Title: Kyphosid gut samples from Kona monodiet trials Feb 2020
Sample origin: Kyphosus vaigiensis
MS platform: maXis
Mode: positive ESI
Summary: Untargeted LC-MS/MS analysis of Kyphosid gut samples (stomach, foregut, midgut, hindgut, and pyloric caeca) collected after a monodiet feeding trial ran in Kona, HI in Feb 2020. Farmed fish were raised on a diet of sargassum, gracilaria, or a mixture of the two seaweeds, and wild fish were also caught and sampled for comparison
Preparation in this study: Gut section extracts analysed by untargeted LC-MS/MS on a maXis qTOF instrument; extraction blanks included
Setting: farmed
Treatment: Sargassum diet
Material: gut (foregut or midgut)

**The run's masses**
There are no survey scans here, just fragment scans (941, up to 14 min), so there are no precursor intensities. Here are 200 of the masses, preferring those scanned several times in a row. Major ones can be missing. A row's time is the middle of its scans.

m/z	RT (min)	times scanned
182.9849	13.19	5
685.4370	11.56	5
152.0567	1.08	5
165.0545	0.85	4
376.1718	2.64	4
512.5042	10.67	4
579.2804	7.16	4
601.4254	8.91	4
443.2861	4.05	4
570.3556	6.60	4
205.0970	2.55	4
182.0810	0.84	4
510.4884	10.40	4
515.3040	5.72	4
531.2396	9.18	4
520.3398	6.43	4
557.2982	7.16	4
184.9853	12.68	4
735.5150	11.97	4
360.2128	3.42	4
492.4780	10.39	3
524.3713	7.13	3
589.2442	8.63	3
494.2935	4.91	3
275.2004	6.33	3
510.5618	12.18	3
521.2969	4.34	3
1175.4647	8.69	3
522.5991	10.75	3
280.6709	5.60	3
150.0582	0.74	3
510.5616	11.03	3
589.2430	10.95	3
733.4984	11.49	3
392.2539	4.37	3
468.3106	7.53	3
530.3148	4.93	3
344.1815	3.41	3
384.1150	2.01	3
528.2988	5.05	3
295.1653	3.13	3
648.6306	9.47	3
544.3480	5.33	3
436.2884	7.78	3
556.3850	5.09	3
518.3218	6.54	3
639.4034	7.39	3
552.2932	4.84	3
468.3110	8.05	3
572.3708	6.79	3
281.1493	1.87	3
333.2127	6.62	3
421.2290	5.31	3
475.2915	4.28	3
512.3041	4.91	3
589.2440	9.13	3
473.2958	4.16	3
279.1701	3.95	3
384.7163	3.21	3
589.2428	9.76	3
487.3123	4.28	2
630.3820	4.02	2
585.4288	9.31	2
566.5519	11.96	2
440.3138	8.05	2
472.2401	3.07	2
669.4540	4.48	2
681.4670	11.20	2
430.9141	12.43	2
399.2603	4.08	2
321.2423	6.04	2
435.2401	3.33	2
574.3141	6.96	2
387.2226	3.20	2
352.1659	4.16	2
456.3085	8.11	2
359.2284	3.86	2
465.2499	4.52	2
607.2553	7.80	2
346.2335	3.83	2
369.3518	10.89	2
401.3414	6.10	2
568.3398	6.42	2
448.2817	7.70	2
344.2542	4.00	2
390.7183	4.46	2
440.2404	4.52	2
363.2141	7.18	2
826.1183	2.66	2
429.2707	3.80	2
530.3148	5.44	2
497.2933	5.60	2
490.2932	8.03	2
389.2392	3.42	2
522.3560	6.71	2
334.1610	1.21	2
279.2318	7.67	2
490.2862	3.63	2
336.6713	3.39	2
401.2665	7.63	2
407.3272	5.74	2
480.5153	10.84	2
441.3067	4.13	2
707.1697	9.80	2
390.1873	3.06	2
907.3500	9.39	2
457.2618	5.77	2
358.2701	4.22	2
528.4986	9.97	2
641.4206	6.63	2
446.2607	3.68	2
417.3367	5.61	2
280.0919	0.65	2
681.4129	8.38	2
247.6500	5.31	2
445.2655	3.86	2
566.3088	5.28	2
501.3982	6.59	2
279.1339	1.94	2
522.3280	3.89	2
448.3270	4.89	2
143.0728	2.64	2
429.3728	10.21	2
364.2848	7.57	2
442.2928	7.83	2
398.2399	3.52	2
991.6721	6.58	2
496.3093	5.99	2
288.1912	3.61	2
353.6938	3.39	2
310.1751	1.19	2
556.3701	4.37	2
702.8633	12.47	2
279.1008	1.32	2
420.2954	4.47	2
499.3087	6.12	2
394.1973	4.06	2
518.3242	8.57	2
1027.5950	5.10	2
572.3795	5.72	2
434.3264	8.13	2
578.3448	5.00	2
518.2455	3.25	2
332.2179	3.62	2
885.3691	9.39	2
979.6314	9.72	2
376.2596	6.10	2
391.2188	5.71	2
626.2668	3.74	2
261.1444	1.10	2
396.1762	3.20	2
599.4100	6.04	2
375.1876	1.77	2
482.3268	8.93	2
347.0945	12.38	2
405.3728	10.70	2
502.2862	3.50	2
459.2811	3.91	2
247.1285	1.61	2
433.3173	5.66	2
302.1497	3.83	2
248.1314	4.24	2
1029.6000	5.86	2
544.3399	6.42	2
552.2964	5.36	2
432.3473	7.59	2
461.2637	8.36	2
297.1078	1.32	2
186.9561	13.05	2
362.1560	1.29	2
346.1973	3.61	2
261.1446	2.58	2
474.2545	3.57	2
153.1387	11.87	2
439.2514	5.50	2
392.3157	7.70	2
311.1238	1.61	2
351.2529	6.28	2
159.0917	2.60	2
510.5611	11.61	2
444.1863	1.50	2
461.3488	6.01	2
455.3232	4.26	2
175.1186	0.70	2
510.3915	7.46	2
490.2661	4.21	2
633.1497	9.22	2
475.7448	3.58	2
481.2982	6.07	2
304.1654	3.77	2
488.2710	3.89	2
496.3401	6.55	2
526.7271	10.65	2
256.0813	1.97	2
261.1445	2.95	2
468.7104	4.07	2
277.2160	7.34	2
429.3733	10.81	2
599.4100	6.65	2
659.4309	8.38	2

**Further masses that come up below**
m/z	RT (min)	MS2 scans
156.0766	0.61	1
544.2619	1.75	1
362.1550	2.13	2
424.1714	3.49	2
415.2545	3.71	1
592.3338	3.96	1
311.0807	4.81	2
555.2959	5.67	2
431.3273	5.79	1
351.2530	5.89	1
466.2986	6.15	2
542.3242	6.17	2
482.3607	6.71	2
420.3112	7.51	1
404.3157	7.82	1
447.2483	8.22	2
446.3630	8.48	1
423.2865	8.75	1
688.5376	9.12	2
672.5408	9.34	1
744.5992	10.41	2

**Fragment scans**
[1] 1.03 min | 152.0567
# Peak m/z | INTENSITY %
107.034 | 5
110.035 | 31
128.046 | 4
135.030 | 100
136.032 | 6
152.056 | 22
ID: Neutral formula C5H5N5O ([M+H]+); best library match guanine, SMILES c12[nH]cnc1[nH]c(N)nc2=O. The spectrum does not separate it from Isoguanine (Nc1nc(=O)[nH]c2nc[nH]c12). Belongs to Imidazopyrimidines.
Peak assignments:
- 152.056 precursor
- 135.030 C5H3N4O+ loss of NH3
- 110.035 C4H4N3O+ loss of CH2N2

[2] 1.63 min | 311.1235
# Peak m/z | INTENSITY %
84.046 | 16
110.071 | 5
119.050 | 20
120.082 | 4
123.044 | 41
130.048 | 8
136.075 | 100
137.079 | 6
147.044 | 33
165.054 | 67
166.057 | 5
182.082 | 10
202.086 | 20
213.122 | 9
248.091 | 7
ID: Glutamyltyrosine, C14H18N2O6, [M+H]+, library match (level 2). SMILES NC(CCC(=O)NC(Cc1ccc(O)cc1)C(=O)O)C(=O)O. (Carboxylic acids and derivatives).
Peak assignments:
- 202.086 C12H12NO2+
- 182.082 C9H12NO3+ from *NC(Cc1ccc(O)cc1)C(=O)O
- 165.054 C9H9O3+ from *C(Cc1ccc(O)cc1)C(=O)O
- 147.044 C9H7O2+
- 136.075 C8H10NO+ tyrosine immonium
- 123.044 C7H7O2+
- 119.050 C8H7O+

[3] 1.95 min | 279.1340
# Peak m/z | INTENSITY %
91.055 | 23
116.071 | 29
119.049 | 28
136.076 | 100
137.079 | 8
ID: Formula C14H18N2O4, ion [M+H]+. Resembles tyrosyl-proline (NC(Cc1ccc(O)cc1)C(=O)N1CCCC1C(=O)O) but not peak for peak; possibly an isomer. Compound class: Organic acids and derivatives / Carboxylic acids and derivatives.
Peak assignments:
- 136.076 C8H10NO+
- 119.049 C8H7O+
- 116.071 C5H10NO2+
- 91.055 C7H7+

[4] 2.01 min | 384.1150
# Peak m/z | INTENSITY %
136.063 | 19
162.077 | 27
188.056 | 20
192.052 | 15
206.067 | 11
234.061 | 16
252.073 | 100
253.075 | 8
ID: C14H17N5O8, seen as [M+H]+. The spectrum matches S-N6-succinyladenosine, O=C(O)CC(Nc1ncnc2c1ncn2C1OC(CO)C(O)C1O)C(=O)O (MSI level 2). Class: Nucleosides, nucleotides, and analogues > Purine nucleosides.
Peak assignments:
- 252.073 C9H10N5O4+ from *n1cnc2c(NC(CC(=O)O)C(=O)O)ncnc21
- 234.061 C8H12NO7+
- 192.052 C7H6N5O2+
- 136.063 C5H6N5+ protonated adenine

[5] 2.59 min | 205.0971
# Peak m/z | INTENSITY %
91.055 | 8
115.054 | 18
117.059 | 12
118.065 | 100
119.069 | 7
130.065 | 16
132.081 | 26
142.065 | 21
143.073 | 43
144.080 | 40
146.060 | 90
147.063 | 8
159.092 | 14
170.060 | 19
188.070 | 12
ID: Putatively Tryptophan (C11H12N2O2, [M+H]+): c1ccc2[nH]cc(CC(N)C(=O)O)c2c1. Class: Indoles and derivatives.
Peak assignments:
- 188.070 C11H10NO2+ loss of NH3
- 170.060 C11H8NO+ loss of H2O + NH3
- 159.092 C10H11N2+ tryptophan immonium
- 146.060 C9H8NO+ loss of C2H5NO
- 144.080 C10H10N+ loss of CH3NO2
- 143.073 C10H9N+•
- 142.065 C10H8N+ loss of CH5NO2
- 132.081 C9H10N+ from *Cc1c[nH]c2ccccc12
- 130.065 C9H8N+ indolylmethyl (quinolinium)
- 118.065 C8H8N+ from *c1c[nH]c2ccccc12
- 115.054 C9H7+ loss of C2H6N2O2
- 91.055 C7H7+

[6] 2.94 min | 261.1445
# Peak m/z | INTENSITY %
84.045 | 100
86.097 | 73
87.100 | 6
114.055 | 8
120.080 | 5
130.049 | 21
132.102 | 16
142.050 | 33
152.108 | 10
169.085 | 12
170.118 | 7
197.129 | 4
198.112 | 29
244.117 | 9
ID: gamma-Glutamylleucine, CC(C)CC(NC(=O)CCC(N)C(=O)O)C(=O)O or a close isomer (C11H20N2O5, [M+H]+). (p = 0.91). Class: Carboxylic acids and derivatives.
Peak assignments:
- 244.117 C11H18NO5+ loss of NH3
- 198.112 C10H16NO3+ loss of CH5NO2
- 197.129 C10H17N2O2+ loss of CH2O2 + H2O
- 170.118 C9H16NO2+ loss of C2H5NO3
- 169.085 C9H13O3+ loss of C2H8N2O2
- 152.108 C9H14NO+
- 142.050 C6H8NO3+
- 132.102 C6H14NO2+
- 130.049 C5H8NO3+
- 120.080 C8H10N+
- 114.055 C5H8NO2+
- 86.097 C5H12N+
- 84.045 C4H6NO+
Chance of each structure for C11H20N2O5 [M+H]+:
- 0.48 gamma-Glutamylleucine, CC(C)CC(NC(=O)CCC(N)C(=O)O)C(=O)O
- 0.05 gamma-Glu-Ile, CCC(C)C(NC(=O)CCC(N)C(=O)O)C(=O)O
- 0.04 CC(C)CC(NC(CCC(N)=O)C(=O)O)C(=O)O
- 0.03 Glu-Leu, CC(C)CC(NC(=O)C(N)CCC(=O)O)C(=O)O
- 0.40 not listed

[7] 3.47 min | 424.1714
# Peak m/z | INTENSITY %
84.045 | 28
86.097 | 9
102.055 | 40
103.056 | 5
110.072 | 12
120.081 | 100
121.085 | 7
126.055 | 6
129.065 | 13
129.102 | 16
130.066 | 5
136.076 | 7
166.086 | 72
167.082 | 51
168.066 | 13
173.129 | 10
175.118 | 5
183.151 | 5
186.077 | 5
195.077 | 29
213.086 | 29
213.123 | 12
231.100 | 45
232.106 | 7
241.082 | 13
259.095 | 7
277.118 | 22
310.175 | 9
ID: [M+H]+ of C19H25N3O8; a weak lead is Glu-Glu-Phe, NC(CCC(=O)O)C(=O)NC(CCC(=O)O)C(=O)NC(Cc1ccccc1)C(=O)O or something close to it. (p = 0.65). Class: Polypeptides.
Peak assignments:
- 277.118 C14H17N2O4+
- 241.082 C10H13N2O5+
- 231.100 C12H13N3O2+•
- 213.123 C10H17N2O3+
- 213.086 C9H13N2O4+
- 195.077 C9H11N2O3+
- 186.077 C8H12NO4+
- 173.129 C8H17N2O2+
- 168.066 C8H10NO3+
- 167.082 C8H11N2O2+
- 166.086 C9H12NO2+
- 136.076 C8H10NO+
- 129.102 C6H13N2O+
- 129.065 C5H9N2O2+
- 126.055 C6H8NO2+
- 120.081 C8H10N+
- 110.072 C5H8N3+
- 102.055 C4H8NO2+
- 86.097 C5H12N+
- 84.045 C4H6NO+

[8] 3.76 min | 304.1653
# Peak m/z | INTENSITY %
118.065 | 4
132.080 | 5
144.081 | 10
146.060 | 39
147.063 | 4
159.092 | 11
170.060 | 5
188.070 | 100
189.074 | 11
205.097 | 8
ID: [M+H]+ of C16H21N3O3; a weak lead is Val-trp, CC(C)C(N)C(=O)NC(Cc1c[nH]c2ccccc12)C(=O)O or something close to it. (p = 0.63). Class: Carboxylic acids and derivatives.
Peak assignments:
- 205.097 C11H13N2O2+ loss of C5H9NO
- 188.070 C11H10NO2+
- 170.060 C11H8NO+
- 159.092 C10H11N2+
- 146.060 C9H8NO+
- 144.081 C10H10N+
- 132.080 C9H10N+
- 118.065 C8H8N+

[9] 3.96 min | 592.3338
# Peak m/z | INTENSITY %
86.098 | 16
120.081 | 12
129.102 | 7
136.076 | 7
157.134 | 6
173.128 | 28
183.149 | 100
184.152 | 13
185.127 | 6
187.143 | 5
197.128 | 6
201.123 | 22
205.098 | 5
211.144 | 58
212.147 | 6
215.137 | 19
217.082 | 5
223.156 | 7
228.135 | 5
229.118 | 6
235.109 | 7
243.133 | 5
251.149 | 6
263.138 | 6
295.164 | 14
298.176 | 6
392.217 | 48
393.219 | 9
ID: [M+H]+ of C29H45N5O8; a weak lead is CC(C)CC(N)C(=O)NC(Cc1ccc(O)cc1)C(=O)N1CCCC1C(=O)NC(CC(C)C)C(=O)NC(CO)C(=O)O or something close to it. (p = 0.52). Class: Polypeptides.
Peak assignments:
- 392.217 C20H30N3O5+
- 298.176 C14H24N3O4+
- 251.149 C11H23O6+
- 243.133 C11H19N2O4+
- 235.109 C12H15N2O3+
- 228.135 C10H18N3O3+
- 223.156 C11H19N4O+
- 217.082 C8H13N2O5+
- 211.144 C11H19N2O2+
- 205.098 C11H13N2O2+
- 201.123 C9H17N2O3+
- 197.128 C10H17N2O2+
- 187.143 C9H19N2O2+
- 183.149 C10H19N2O+
- 157.134 C8H17N2O+
- 136.076 C8H10NO+
- 129.102 C6H13N2O+
- 120.081 C8H10N+

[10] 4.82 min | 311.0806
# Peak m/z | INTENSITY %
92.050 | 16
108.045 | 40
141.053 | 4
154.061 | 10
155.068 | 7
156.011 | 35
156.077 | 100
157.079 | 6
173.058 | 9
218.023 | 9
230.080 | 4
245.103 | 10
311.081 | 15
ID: Likely Sulfadimethoxine, COc1cc(NS(=O)(=O)c2ccc(N)cc2)nc(OC)n1 (C12H14N4O4S, [M+H]+). (p = 0.79). Class: Benzene and substituted derivatives.
Peak assignments:
- 311.081 precursor
- 245.103 C12H13N4O2+ loss of H2O2S
- 218.023 C6H8N3O4S+ from *S(=O)(=O)Nc1cc(OC)nc(OC)n1
- 156.077 C6H10N3O2+ from *Nc1cc(OC)nc(OC)n1
- 156.011 C6H6NO2S+ from *S(=O)(=O)c1ccc(N)cc1
- 154.061 C6H8N3O2+ from *Nc1cc(OC)nc(OC)n1
- 108.045 C6H6NO+
- 92.050 C6H6N+ from *c1ccc(N)cc1
Chance of each structure for C12H14N4O4S [M+H]+:
- 0.79 Sulfadimethoxine, COc1cc(NS(=O)(=O)c2ccc(N)cc2)nc(OC)n1
- 0.09 sulphamoprine, COc1cc(OC)nc(NS(=O)(=O)c2ccc(N)cc2)n1
- 0.05 Sulfadoxine, COc1ncnc(NS(=O)(=O)c2ccc(N)cc2)c1OC
- 0.07 not listed

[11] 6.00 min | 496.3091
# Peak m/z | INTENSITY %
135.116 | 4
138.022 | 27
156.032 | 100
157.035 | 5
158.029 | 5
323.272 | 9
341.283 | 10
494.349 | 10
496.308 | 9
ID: [M+H-H2O]+ of C27H47NO6S; a weak lead is CC(CCC(=O)NC(CO)CS(=O)(=O)O)C1CCC2C3CCC4CC(O)CCC4(C)C3CCC12C or something close to it. (p = 0.51). Class: Steroids and steroid derivatives.
Peak assignments:
- 496.308 precursor
- 156.032 C3H10NO4S+
- 138.022 C3H8NO3S+
- 135.116 C10H15+
Chance of each structure for C27H47NO6S [M+H-H2O]+:
- 0.40 CC(CCC(=O)NC(CO)CS(=O)(=O)O)C1CCC2C3CCC4CC(O)CCC4(C)C3CCC12C
- 0.06 CC(CCC(=O)NCC(O)CS(=O)(=O)O)C1CCC2C3CCC4CC(O)CCC4(C)C3CCC12C (in silico)
- 0.54 not listed

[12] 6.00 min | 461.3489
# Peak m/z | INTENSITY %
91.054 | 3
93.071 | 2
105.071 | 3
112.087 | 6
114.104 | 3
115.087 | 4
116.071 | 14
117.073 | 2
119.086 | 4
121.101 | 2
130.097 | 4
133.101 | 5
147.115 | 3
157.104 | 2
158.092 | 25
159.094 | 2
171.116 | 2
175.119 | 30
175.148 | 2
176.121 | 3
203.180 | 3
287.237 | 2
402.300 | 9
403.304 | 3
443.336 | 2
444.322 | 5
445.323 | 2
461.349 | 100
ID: [M+H]+ of FA 20:4 amide of arginine, C26H44N4O3; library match, given at the level the spectrum supports. Belongs to N-acyl amide.
Peak assignments:
- 461.349 precursor
- 444.322 C26H42N3O3+ loss of NH3
- 402.300 C25H40NO3+ loss of CH5N3
- 287.237 C20H31O+
- 203.180 C15H23+
- 175.148 C13H19+
- 175.119 C6H15N4O2+
- 171.116 C13H15+
- 158.092 C6H12N3O2+
- 133.101 C10H13+
- 130.097 C5H12N3O+
- 121.101 C9H13+
- 119.086 C9H11+
- 116.071 C5H10NO2+
- 115.087 C5H11N2O+
- 114.104 C5H12N3+
- 112.087 C5H10N3+
- 105.071 C8H9+
- 93.071 C7H9+
- 91.054 C7H7+

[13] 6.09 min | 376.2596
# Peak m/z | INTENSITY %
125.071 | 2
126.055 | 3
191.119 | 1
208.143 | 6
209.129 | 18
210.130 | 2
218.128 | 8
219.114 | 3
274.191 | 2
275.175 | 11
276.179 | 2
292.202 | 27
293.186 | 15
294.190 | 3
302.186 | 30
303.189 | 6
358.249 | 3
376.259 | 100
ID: Likely CC(C)(C)C(=O)Nc1cc(NC(=O)C(C)(C)C)cc(NC(=O)C(C)(C)C)c1 (C21H33N3O3, [M+H]+). (p = 0.71). Class: Benzene and substituted derivatives.
Peak assignments:
- 376.259 precursor
- 358.249 C21H32N3O2+ loss of H2O
- 302.186 C17H24N3O2+ loss of C4H10O
- 293.186 C16H25N2O3+ loss of C5H9N
- 292.202 C16H26N3O2+ from *Nc1cc(NC(=O)C(C)(C)C)cc(NC(=O)C(C)(C)C)c1
- 275.175 C16H23N2O2+ from *c1cc(NC(=O)C(C)(C)C)cc(NC(=O)C(C)(C)C)c1
- 274.191 C16H24N3O+
- 219.114 C12H15N2O2+
- 218.128 C12H16N3O+
- 209.129 C11H17N2O2+
- 191.119 C11H15N2O+
- 126.055 C6H8NO2+
- 125.071 C6H9N2O+
Chance of each structure for C21H33N3O3 [M+H]+:
- 0.71 CC(C)(C)C(=O)Nc1cc(NC(=O)C(C)(C)C)cc(NC(=O)C(C)(C)C)c1
- 0.29 not listed

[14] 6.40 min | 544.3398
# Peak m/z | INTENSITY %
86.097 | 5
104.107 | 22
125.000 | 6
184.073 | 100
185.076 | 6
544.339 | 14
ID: Fragments are those of a lysophosphatidylcholine. Mass fits LPC 20:4, C28H50NO7P, as [M+H]+.
Peak assignments:
- 544.339 precursor
- 184.073 C5H15NO4P+
- 125.000 C2H6O4P+
- 104.107 C5H14NO+
- 86.097 C5H12N+

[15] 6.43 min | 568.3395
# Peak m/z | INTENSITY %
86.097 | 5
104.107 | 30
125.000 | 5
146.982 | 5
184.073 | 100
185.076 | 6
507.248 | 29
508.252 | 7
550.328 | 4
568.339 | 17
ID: Likely the lipid LPC 22:6 (C30H50NO7P, [M+H]+). (p = 0.81).
Peak assignments:
- 568.339 precursor
- 550.328 C30H49NO6P+ loss of H2O
- 184.073 C5H15NO4P+
- 125.000 C2H6O4P+
- 104.107 C5H14NO+
- 86.097 C5H12N+

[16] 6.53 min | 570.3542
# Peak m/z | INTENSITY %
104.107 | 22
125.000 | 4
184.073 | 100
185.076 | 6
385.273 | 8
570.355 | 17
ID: lysophosphatidylcholine; LPC 22:5; C30H52NO7P; [M+H]+.
Peak assignments:
- 570.355 precursor
- 385.273 C25H37O3+
- 184.073 C5H15NO4P+
- 125.000 C2H6O4P+
- 104.107 C5H14NO+

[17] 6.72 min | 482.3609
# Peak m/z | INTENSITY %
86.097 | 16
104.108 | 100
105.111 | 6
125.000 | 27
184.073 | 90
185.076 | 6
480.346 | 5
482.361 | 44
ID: LPC O-16:0, C24H52NO6P, [M+H]+ (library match). The spectrum gives chain length, not branching or attachment site. Class: ether lysophosphatidylcholine.
Peak assignments:
- 482.361 precursor
- 184.073 C5H15NO4P+
- 125.000 C2H6O4P+
- 104.108 C5H14NO+
- 86.097 C5H12N+

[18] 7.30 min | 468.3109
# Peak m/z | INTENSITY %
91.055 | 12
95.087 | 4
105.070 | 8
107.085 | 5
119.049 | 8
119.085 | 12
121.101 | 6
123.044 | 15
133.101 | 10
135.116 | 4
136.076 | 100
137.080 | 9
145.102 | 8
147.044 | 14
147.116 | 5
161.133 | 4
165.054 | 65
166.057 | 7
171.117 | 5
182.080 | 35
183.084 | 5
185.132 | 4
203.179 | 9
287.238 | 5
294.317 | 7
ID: Lipid FA 20:4 amide of tyrosine (C29H41NO4, [M+H]+), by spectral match. Class: N-acyl amide.
Peak assignments:
- 203.179 C15H23+
- 185.132 C14H17+
- 182.080 C9H12NO3+
- 171.117 C13H15+
- 165.054 C9H9O3+
- 161.133 C12H17+
- 147.116 C11H15+
- 147.044 C9H7O2+
- 145.102 C11H13+
- 136.076 C8H10NO+
- 133.101 C10H13+
- 123.044 C7H7O2+
- 121.101 C9H13+
- 119.085 C9H11+
- 119.049 C8H7O+
- 107.085 C8H11+
- 105.070 C8H9+

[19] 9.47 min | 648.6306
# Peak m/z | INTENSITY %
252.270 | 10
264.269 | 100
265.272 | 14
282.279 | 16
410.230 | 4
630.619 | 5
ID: ceramide; Cer 18:1;O2/24:1; C42H81NO3; [M+H]+.
Peak assignments:
- 630.619 C42H80NO2+ loss of H2O
- 282.279 C18H36NO+
- 264.269 C18H34N+

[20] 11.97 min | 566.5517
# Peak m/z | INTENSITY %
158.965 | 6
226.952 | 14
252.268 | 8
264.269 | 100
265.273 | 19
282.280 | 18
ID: Level 3: Cer 18:1;O2/18:0 | C36H71NO3 | [M+H]+.
Peak assignments:
- 282.280 C18H36NO+
- 264.269 C18H34N+

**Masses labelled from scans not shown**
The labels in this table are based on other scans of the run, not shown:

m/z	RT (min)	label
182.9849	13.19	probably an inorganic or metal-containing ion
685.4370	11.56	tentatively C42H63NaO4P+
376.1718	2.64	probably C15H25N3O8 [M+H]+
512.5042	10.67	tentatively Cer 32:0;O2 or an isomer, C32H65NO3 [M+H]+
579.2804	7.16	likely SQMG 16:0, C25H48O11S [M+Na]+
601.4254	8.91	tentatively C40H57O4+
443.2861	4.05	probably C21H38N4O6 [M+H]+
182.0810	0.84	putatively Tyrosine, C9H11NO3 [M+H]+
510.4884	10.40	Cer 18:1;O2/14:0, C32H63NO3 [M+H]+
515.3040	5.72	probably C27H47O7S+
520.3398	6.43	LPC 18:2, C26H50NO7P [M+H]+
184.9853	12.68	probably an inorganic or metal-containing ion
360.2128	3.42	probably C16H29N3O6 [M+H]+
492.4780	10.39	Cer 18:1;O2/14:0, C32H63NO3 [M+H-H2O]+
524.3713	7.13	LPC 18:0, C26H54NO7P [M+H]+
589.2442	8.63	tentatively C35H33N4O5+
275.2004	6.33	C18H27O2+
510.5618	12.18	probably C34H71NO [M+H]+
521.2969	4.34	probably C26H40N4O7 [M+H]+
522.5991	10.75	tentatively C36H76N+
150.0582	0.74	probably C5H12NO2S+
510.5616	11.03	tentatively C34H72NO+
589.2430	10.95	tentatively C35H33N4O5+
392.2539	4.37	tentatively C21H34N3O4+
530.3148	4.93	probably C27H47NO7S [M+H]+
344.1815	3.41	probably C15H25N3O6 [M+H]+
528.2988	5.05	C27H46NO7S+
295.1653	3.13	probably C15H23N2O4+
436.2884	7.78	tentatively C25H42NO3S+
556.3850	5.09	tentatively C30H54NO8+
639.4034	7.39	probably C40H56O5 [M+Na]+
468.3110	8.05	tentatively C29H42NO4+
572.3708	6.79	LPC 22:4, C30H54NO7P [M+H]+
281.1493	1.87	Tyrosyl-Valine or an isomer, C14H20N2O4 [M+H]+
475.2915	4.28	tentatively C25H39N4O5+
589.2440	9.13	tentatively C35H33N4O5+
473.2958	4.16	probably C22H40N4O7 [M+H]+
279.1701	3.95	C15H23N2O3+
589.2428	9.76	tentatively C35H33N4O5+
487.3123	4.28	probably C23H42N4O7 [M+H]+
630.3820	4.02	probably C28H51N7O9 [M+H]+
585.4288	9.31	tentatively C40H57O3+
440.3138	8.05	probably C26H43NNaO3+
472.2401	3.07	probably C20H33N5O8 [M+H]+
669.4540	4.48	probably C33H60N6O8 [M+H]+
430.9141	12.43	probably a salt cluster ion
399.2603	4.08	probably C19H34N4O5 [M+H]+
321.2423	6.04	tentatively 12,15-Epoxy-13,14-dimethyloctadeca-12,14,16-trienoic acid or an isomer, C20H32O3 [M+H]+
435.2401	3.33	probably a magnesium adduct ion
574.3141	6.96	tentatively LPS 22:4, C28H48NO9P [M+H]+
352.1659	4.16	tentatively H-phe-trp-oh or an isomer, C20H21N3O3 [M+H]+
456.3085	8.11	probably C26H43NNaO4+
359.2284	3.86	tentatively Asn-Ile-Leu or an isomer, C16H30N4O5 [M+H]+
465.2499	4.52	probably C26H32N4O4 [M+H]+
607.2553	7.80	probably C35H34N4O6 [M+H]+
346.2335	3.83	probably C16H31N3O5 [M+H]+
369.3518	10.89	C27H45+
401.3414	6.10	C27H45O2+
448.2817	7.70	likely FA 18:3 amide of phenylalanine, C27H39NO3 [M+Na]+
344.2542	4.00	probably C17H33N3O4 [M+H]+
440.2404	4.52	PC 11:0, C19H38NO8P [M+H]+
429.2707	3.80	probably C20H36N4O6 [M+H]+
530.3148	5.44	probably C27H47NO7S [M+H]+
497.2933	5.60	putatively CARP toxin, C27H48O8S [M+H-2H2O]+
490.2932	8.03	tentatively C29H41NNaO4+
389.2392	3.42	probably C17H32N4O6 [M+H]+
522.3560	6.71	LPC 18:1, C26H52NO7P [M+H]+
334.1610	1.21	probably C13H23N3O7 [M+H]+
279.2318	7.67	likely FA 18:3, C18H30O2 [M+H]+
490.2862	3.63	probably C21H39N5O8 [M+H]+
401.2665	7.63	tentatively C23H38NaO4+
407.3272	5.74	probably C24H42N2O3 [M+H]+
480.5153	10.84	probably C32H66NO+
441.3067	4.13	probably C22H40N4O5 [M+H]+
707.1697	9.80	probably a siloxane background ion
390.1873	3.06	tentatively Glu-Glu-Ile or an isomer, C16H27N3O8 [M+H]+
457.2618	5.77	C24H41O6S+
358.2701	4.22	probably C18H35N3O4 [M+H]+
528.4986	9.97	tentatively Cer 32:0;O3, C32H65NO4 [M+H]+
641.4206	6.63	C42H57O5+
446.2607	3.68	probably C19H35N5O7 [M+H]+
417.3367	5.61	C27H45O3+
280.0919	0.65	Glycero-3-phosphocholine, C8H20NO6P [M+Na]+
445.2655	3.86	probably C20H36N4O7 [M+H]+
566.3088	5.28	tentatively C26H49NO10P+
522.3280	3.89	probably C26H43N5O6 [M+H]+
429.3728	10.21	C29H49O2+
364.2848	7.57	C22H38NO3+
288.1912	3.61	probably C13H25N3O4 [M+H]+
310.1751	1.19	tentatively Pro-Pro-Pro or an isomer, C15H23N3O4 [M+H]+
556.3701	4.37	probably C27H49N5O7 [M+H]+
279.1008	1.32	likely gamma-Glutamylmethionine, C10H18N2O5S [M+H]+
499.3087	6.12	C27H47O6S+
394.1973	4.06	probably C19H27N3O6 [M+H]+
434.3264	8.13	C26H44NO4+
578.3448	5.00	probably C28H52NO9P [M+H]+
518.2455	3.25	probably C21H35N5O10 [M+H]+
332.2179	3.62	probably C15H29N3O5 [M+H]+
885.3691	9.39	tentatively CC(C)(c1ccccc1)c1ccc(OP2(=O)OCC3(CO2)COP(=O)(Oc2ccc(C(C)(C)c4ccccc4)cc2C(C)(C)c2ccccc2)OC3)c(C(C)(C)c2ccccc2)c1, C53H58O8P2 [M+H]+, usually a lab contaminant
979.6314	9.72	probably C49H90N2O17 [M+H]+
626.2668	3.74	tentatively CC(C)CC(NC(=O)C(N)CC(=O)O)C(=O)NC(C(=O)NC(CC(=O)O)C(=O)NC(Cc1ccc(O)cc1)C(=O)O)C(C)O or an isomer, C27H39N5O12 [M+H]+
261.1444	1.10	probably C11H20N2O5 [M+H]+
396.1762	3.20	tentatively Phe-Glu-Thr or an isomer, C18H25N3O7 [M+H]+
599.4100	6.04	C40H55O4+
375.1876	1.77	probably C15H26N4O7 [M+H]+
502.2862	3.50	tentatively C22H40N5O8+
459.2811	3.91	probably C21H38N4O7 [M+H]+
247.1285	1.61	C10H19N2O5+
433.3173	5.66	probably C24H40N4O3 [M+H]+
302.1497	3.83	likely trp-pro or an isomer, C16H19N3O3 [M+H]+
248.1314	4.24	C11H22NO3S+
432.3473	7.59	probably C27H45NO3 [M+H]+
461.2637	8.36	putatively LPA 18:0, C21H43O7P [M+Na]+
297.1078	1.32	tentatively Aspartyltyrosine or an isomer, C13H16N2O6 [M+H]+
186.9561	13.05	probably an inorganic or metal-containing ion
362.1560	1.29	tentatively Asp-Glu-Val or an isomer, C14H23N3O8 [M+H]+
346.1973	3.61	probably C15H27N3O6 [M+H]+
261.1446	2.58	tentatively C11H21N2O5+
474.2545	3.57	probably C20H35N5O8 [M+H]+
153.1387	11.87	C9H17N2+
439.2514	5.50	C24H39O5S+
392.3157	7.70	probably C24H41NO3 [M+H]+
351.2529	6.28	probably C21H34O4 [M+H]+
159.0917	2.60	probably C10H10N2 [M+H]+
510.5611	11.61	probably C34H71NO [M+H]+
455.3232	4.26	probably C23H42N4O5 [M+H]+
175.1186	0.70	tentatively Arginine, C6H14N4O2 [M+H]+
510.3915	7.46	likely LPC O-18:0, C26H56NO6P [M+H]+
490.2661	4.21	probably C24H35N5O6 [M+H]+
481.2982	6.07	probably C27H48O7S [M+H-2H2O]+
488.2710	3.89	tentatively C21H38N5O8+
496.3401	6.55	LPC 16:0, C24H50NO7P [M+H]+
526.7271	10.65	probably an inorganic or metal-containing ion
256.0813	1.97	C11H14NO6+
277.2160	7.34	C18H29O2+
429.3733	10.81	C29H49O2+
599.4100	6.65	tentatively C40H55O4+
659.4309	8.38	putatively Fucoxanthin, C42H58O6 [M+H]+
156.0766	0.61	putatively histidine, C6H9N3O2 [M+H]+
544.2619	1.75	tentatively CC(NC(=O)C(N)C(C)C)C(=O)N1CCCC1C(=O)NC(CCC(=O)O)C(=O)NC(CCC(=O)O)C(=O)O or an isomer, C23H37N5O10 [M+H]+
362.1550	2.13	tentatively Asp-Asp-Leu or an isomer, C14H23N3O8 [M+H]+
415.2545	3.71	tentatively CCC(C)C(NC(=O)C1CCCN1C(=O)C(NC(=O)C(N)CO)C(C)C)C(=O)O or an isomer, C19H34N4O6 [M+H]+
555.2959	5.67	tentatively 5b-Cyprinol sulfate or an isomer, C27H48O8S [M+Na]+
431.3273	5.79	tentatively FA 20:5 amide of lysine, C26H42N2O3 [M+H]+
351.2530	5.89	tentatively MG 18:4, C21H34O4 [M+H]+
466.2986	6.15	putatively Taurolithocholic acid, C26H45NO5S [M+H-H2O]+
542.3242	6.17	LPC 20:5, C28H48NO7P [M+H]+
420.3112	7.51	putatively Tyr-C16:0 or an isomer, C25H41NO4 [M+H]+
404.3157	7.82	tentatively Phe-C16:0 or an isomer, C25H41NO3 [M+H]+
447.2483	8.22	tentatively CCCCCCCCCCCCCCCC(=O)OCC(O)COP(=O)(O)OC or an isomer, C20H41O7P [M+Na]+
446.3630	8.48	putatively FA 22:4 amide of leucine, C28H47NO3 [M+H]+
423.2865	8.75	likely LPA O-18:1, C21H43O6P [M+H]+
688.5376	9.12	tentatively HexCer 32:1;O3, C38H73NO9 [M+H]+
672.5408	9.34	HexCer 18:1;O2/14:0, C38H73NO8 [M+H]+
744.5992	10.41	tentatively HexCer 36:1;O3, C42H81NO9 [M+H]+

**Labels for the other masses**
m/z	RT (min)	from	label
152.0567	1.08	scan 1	putatively guanine or an isomer, C5H5N5O [M+H]+
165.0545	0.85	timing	probably [M+H-NH3]+ of the molecule that gives 182.0810 (putatively Tyrosine)
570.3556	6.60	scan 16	LPC 22:5, C30H52NO7P [M+H]+
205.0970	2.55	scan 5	putatively Tryptophan, C11H12N2O2 [M+H]+
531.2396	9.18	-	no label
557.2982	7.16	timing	probably [M+H]+ of the molecule that gives 579.2804 (likely SQMG 16:0)
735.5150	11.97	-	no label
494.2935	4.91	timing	probably [M+H-2H2O]+ of the molecule that gives 530.3148 (C27H47NO7S)
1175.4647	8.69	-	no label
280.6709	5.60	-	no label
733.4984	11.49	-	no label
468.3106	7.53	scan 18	putatively FA 20:4 amide of tyrosine, C29H41NO4 [M+H]+
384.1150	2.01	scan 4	putatively S-N6-succinyladenosine, C14H17N5O8 [M+H]+
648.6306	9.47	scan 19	Cer 18:1;O2/24:1, C42H81NO3 [M+H]+
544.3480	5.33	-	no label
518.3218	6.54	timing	probably [M+Na]+ of the molecule that gives 496.3401 (LPC 16:0)
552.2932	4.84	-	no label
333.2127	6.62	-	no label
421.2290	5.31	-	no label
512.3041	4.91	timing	probably [M+H-H2O]+ of the molecule that gives 530.3148 (C27H47NO7S)
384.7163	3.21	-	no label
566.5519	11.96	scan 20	Cer 18:1;O2/18:0, C36H71NO3 [M+H]+
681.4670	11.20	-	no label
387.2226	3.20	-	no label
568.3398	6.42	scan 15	likely LPC 22:6, C30H50NO7P [M+H]+
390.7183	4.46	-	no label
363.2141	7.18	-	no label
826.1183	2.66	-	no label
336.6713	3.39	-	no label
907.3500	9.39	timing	probably [M+Na]+ of the molecule that gives 885.3691 (C53H58O8P2), usually a lab contaminant
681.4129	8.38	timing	probably [M+Na]+ of the molecule that gives 659.4309 (putatively Fucoxanthin)
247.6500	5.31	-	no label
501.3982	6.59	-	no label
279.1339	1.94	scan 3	tentatively tyrosyl-proline or an isomer, C14H18N2O4 [M+H]+
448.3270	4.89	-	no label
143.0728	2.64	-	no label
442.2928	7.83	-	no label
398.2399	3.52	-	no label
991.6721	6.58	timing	probably [2M+H]+ of the molecule that gives 496.3401 (LPC 16:0)
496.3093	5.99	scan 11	tentatively CC(CCC(=O)NC(CO)CS(=O)(=O)O)C1CCC2C3CCC4CC(O)CCC4(C)C3CCC12C or an isomer, C27H47NO6S [M+H-H2O]+
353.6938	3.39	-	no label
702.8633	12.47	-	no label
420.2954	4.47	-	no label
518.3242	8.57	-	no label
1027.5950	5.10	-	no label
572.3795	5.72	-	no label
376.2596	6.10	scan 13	likely CC(C)(C)C(=O)Nc1cc(NC(=O)C(C)(C)C)cc(NC(=O)C(C)(C)C)c1, C21H33N3O3 [M+H]+, usually a lab contaminant
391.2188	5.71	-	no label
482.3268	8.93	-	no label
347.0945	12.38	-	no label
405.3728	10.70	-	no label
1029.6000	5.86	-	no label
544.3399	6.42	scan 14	LPC 20:4, C28H50NO7P [M+H]+
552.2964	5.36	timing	probably [M+Na]+ of the molecule that gives 530.3148 (C27H47NO7S)
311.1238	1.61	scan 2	putatively Glutamyltyrosine, C14H18N2O6 [M+H]+
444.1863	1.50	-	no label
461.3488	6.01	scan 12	putatively FA 20:4 amide of arginine, C26H44N4O3 [M+H]+
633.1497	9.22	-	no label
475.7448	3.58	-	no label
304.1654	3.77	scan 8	tentatively Val-trp or an isomer, C16H21N3O3 [M+H]+
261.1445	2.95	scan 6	gamma-Glutamylleucine or an isomer, C11H20N2O5 [M+H]+
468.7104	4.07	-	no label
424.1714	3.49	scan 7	tentatively Glu-Glu-Phe or an isomer, C19H25N3O8 [M+H]+
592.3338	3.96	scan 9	tentatively CC(C)CC(N)C(=O)NC(Cc1ccc(O)cc1)C(=O)N1CCCC1C(=O)NC(CC(C)C)C(=O)NC(CO)C(=O)O or an isomer, C29H45N5O8 [M+H]+
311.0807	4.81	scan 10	likely Sulfadimethoxine, C12H14N4O4S [M+H]+, often an added standard
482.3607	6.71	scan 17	putatively LPC O-16:0, C24H52NO6P [M+H]+

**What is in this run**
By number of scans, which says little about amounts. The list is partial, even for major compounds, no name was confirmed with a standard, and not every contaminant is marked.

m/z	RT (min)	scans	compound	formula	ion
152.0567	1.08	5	putatively guanine or an isomer	C5H5N5O	[M+H]+
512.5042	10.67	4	tentatively Cer 32:0;O2 or an isomer	C32H65NO3	[M+H]+
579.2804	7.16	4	likely SQMG 16:0	C25H48O11S	[M+Na]+
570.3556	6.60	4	LPC 22:5	C30H52NO7P	[M+H]+
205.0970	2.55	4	putatively Tryptophan	C11H12N2O2	[M+H]+
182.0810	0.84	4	putatively Tyrosine	C9H11NO3	[M+H]+
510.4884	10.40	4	Cer 18:1;O2/14:0	C32H63NO3	[M+H]+
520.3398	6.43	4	LPC 18:2	C26H50NO7P	[M+H]+
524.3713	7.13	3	LPC 18:0	C26H54NO7P	[M+H]+
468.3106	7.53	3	putatively FA 20:4 amide of tyrosine	C29H41NO4	[M+H]+
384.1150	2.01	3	putatively S-N6-succinyladenosine	C14H17N5O8	[M+H]+
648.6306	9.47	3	Cer 18:1;O2/24:1	C42H81NO3	[M+H]+
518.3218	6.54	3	LPC 16:0	C24H50NO7P	probably [M+Na]+
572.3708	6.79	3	LPC 22:4	C30H54NO7P	[M+H]+
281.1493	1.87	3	Tyrosyl-Valine or an isomer	C14H20N2O4	[M+H]+
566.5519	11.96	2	Cer 18:1;O2/18:0	C36H71NO3	[M+H]+
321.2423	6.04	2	tentatively 12,15-Epoxy-13,14-dimethyloctadeca-12,14,16-trienoic acid or an isomer	C20H32O3	[M+H]+
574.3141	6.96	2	tentatively LPS 22:4	C28H48NO9P	[M+H]+
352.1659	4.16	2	tentatively H-phe-trp-oh or an isomer	C20H21N3O3	[M+H]+
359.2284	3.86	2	tentatively Asn-Ile-Leu or an isomer	C16H30N4O5	[M+H]+
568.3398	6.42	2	likely LPC 22:6	C30H50NO7P	[M+H]+
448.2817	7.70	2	likely FA 18:3 amide of phenylalanine	C27H39NO3	[M+Na]+
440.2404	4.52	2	PC 11:0	C19H38NO8P	[M+H]+
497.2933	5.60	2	putatively CARP toxin	C27H48O8S	[M+H-2H2O]+
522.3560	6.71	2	LPC 18:1	C26H52NO7P	[M+H]+
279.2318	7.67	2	likely FA 18:3	C18H30O2	[M+H]+
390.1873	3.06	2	tentatively Glu-Glu-Ile or an isomer	C16H27N3O8	[M+H]+
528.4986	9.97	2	tentatively Cer 32:0;O3	C32H65NO4	[M+H]+
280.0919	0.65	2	Glycero-3-phosphocholine	C8H20NO6P	[M+Na]+
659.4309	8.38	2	putatively Fucoxanthin	C42H58O6	[M+H]+
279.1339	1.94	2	tentatively tyrosyl-proline or an isomer	C14H18N2O4	[M+H]+
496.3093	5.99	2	tentatively CC(CCC(=O)NC(CO)CS(=O)(=O)O)C1CCC2C3CCC4CC(O)CCC4(C)C3CCC12C or an isomer	C27H47NO6S	[M+H-H2O]+
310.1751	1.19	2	tentatively Pro-Pro-Pro or an isomer	C15H23N3O4	[M+H]+
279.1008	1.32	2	likely gamma-Glutamylmethionine	C10H18N2O5S	[M+H]+
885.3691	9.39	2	tentatively CC(C)(c1ccccc1)c1ccc(OP2(=O)OCC3(CO2)COP(=O)(Oc2ccc(C(C)(C)c4ccccc4)cc2C(C)(C)c2ccccc2)OC3)c(C(C)(C)c2ccccc2)c1, usually a lab contaminant	C53H58O8P2	[M+H]+
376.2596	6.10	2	likely CC(C)(C)C(=O)Nc1cc(NC(=O)C(C)(C)C)cc(NC(=O)C(C)(C)C)c1, usually a lab contaminant	C21H33N3O3	[M+H]+
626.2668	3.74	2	tentatively CC(C)CC(NC(=O)C(N)CC(=O)O)C(=O)NC(C(=O)NC(CC(=O)O)C(=O)NC(Cc1ccc(O)cc1)C(=O)O)C(C)O or an isomer	C27H39N5O12	[M+H]+
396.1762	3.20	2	tentatively Phe-Glu-Thr or an isomer	C18H25N3O7	[M+H]+
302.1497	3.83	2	likely trp-pro or an isomer	C16H19N3O3	[M+H]+
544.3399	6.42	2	LPC 20:4	C28H50NO7P	[M+H]+
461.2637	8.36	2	putatively LPA 18:0	C21H43O7P	[M+Na]+
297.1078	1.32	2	tentatively Aspartyltyrosine or an isomer	C13H16N2O6	[M+H]+
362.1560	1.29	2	tentatively Asp-Glu-Val or an isomer	C14H23N3O8	[M+H]+
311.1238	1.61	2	putatively Glutamyltyrosine	C14H18N2O6	[M+H]+
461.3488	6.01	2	putatively FA 20:4 amide of arginine	C26H44N4O3	[M+H]+
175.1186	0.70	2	tentatively Arginine	C6H14N4O2	[M+H]+
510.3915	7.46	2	likely LPC O-18:0	C26H56NO6P	[M+H]+
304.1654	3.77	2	tentatively Val-trp or an isomer	C16H21N3O3	[M+H]+
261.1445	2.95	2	gamma-Glutamylleucine or an isomer	C11H20N2O5	[M+H]+
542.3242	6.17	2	LPC 20:5	C28H48NO7P	[M+H]+
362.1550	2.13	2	tentatively Asp-Asp-Leu or an isomer	C14H23N3O8	[M+H]+
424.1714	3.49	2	tentatively Glu-Glu-Phe or an isomer	C19H25N3O8	[M+H]+
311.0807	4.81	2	likely Sulfadimethoxine, often an added standard	C12H14N4O4S	[M+H]+
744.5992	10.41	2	tentatively HexCer 36:1;O3	C42H81NO9	[M+H]+
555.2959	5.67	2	tentatively 5b-Cyprinol sulfate or an isomer	C27H48O8S	[M+Na]+
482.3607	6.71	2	putatively LPC O-16:0	C24H52NO6P	[M+H]+
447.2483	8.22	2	tentatively CCCCCCCCCCCCCCCC(=O)OCC(O)COP(=O)(O)OC or an isomer	C20H41O7P	[M+Na]+
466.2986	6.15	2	putatively Taurolithocholic acid	C26H45NO5S	[M+H-H2O]+
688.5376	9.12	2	tentatively HexCer 32:1;O3	C38H73NO9	[M+H]+
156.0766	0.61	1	putatively histidine	C6H9N3O2	[M+H]+
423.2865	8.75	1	likely LPA O-18:1	C21H43O6P	[M+H]+
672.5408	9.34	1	HexCer 18:1;O2/14:0	C38H73NO8	[M+H]+
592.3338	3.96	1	tentatively CC(C)CC(N)C(=O)NC(Cc1ccc(O)cc1)C(=O)N1CCCC1C(=O)NC(CC(C)C)C(=O)NC(CO)C(=O)O or an isomer	C29H45N5O8	[M+H]+
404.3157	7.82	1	tentatively Phe-C16:0 or an isomer	C25H41NO3	[M+H]+
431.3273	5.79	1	tentatively FA 20:5 amide of lysine	C26H42N2O3	[M+H]+
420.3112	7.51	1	putatively Tyr-C16:0 or an isomer	C25H41NO4	[M+H]+
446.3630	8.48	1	putatively FA 22:4 amide of leucine	C28H47NO3	[M+H]+
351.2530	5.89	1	tentatively MG 18:4	C21H34O4	[M+H]+
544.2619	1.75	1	tentatively CC(NC(=O)C(N)C(C)C)C(=O)N1CCCC1C(=O)NC(CCC(=O)O)C(=O)NC(CCC(=O)O)C(=O)O or an isomer	C23H37N5O10	[M+H]+
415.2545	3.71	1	tentatively CCC(C)C(NC(=O)C1CCCN1C(=O)C(NC(=O)C(N)CO)C(C)C)C(=O)O or an isomer	C19H34N4O6	[M+H]+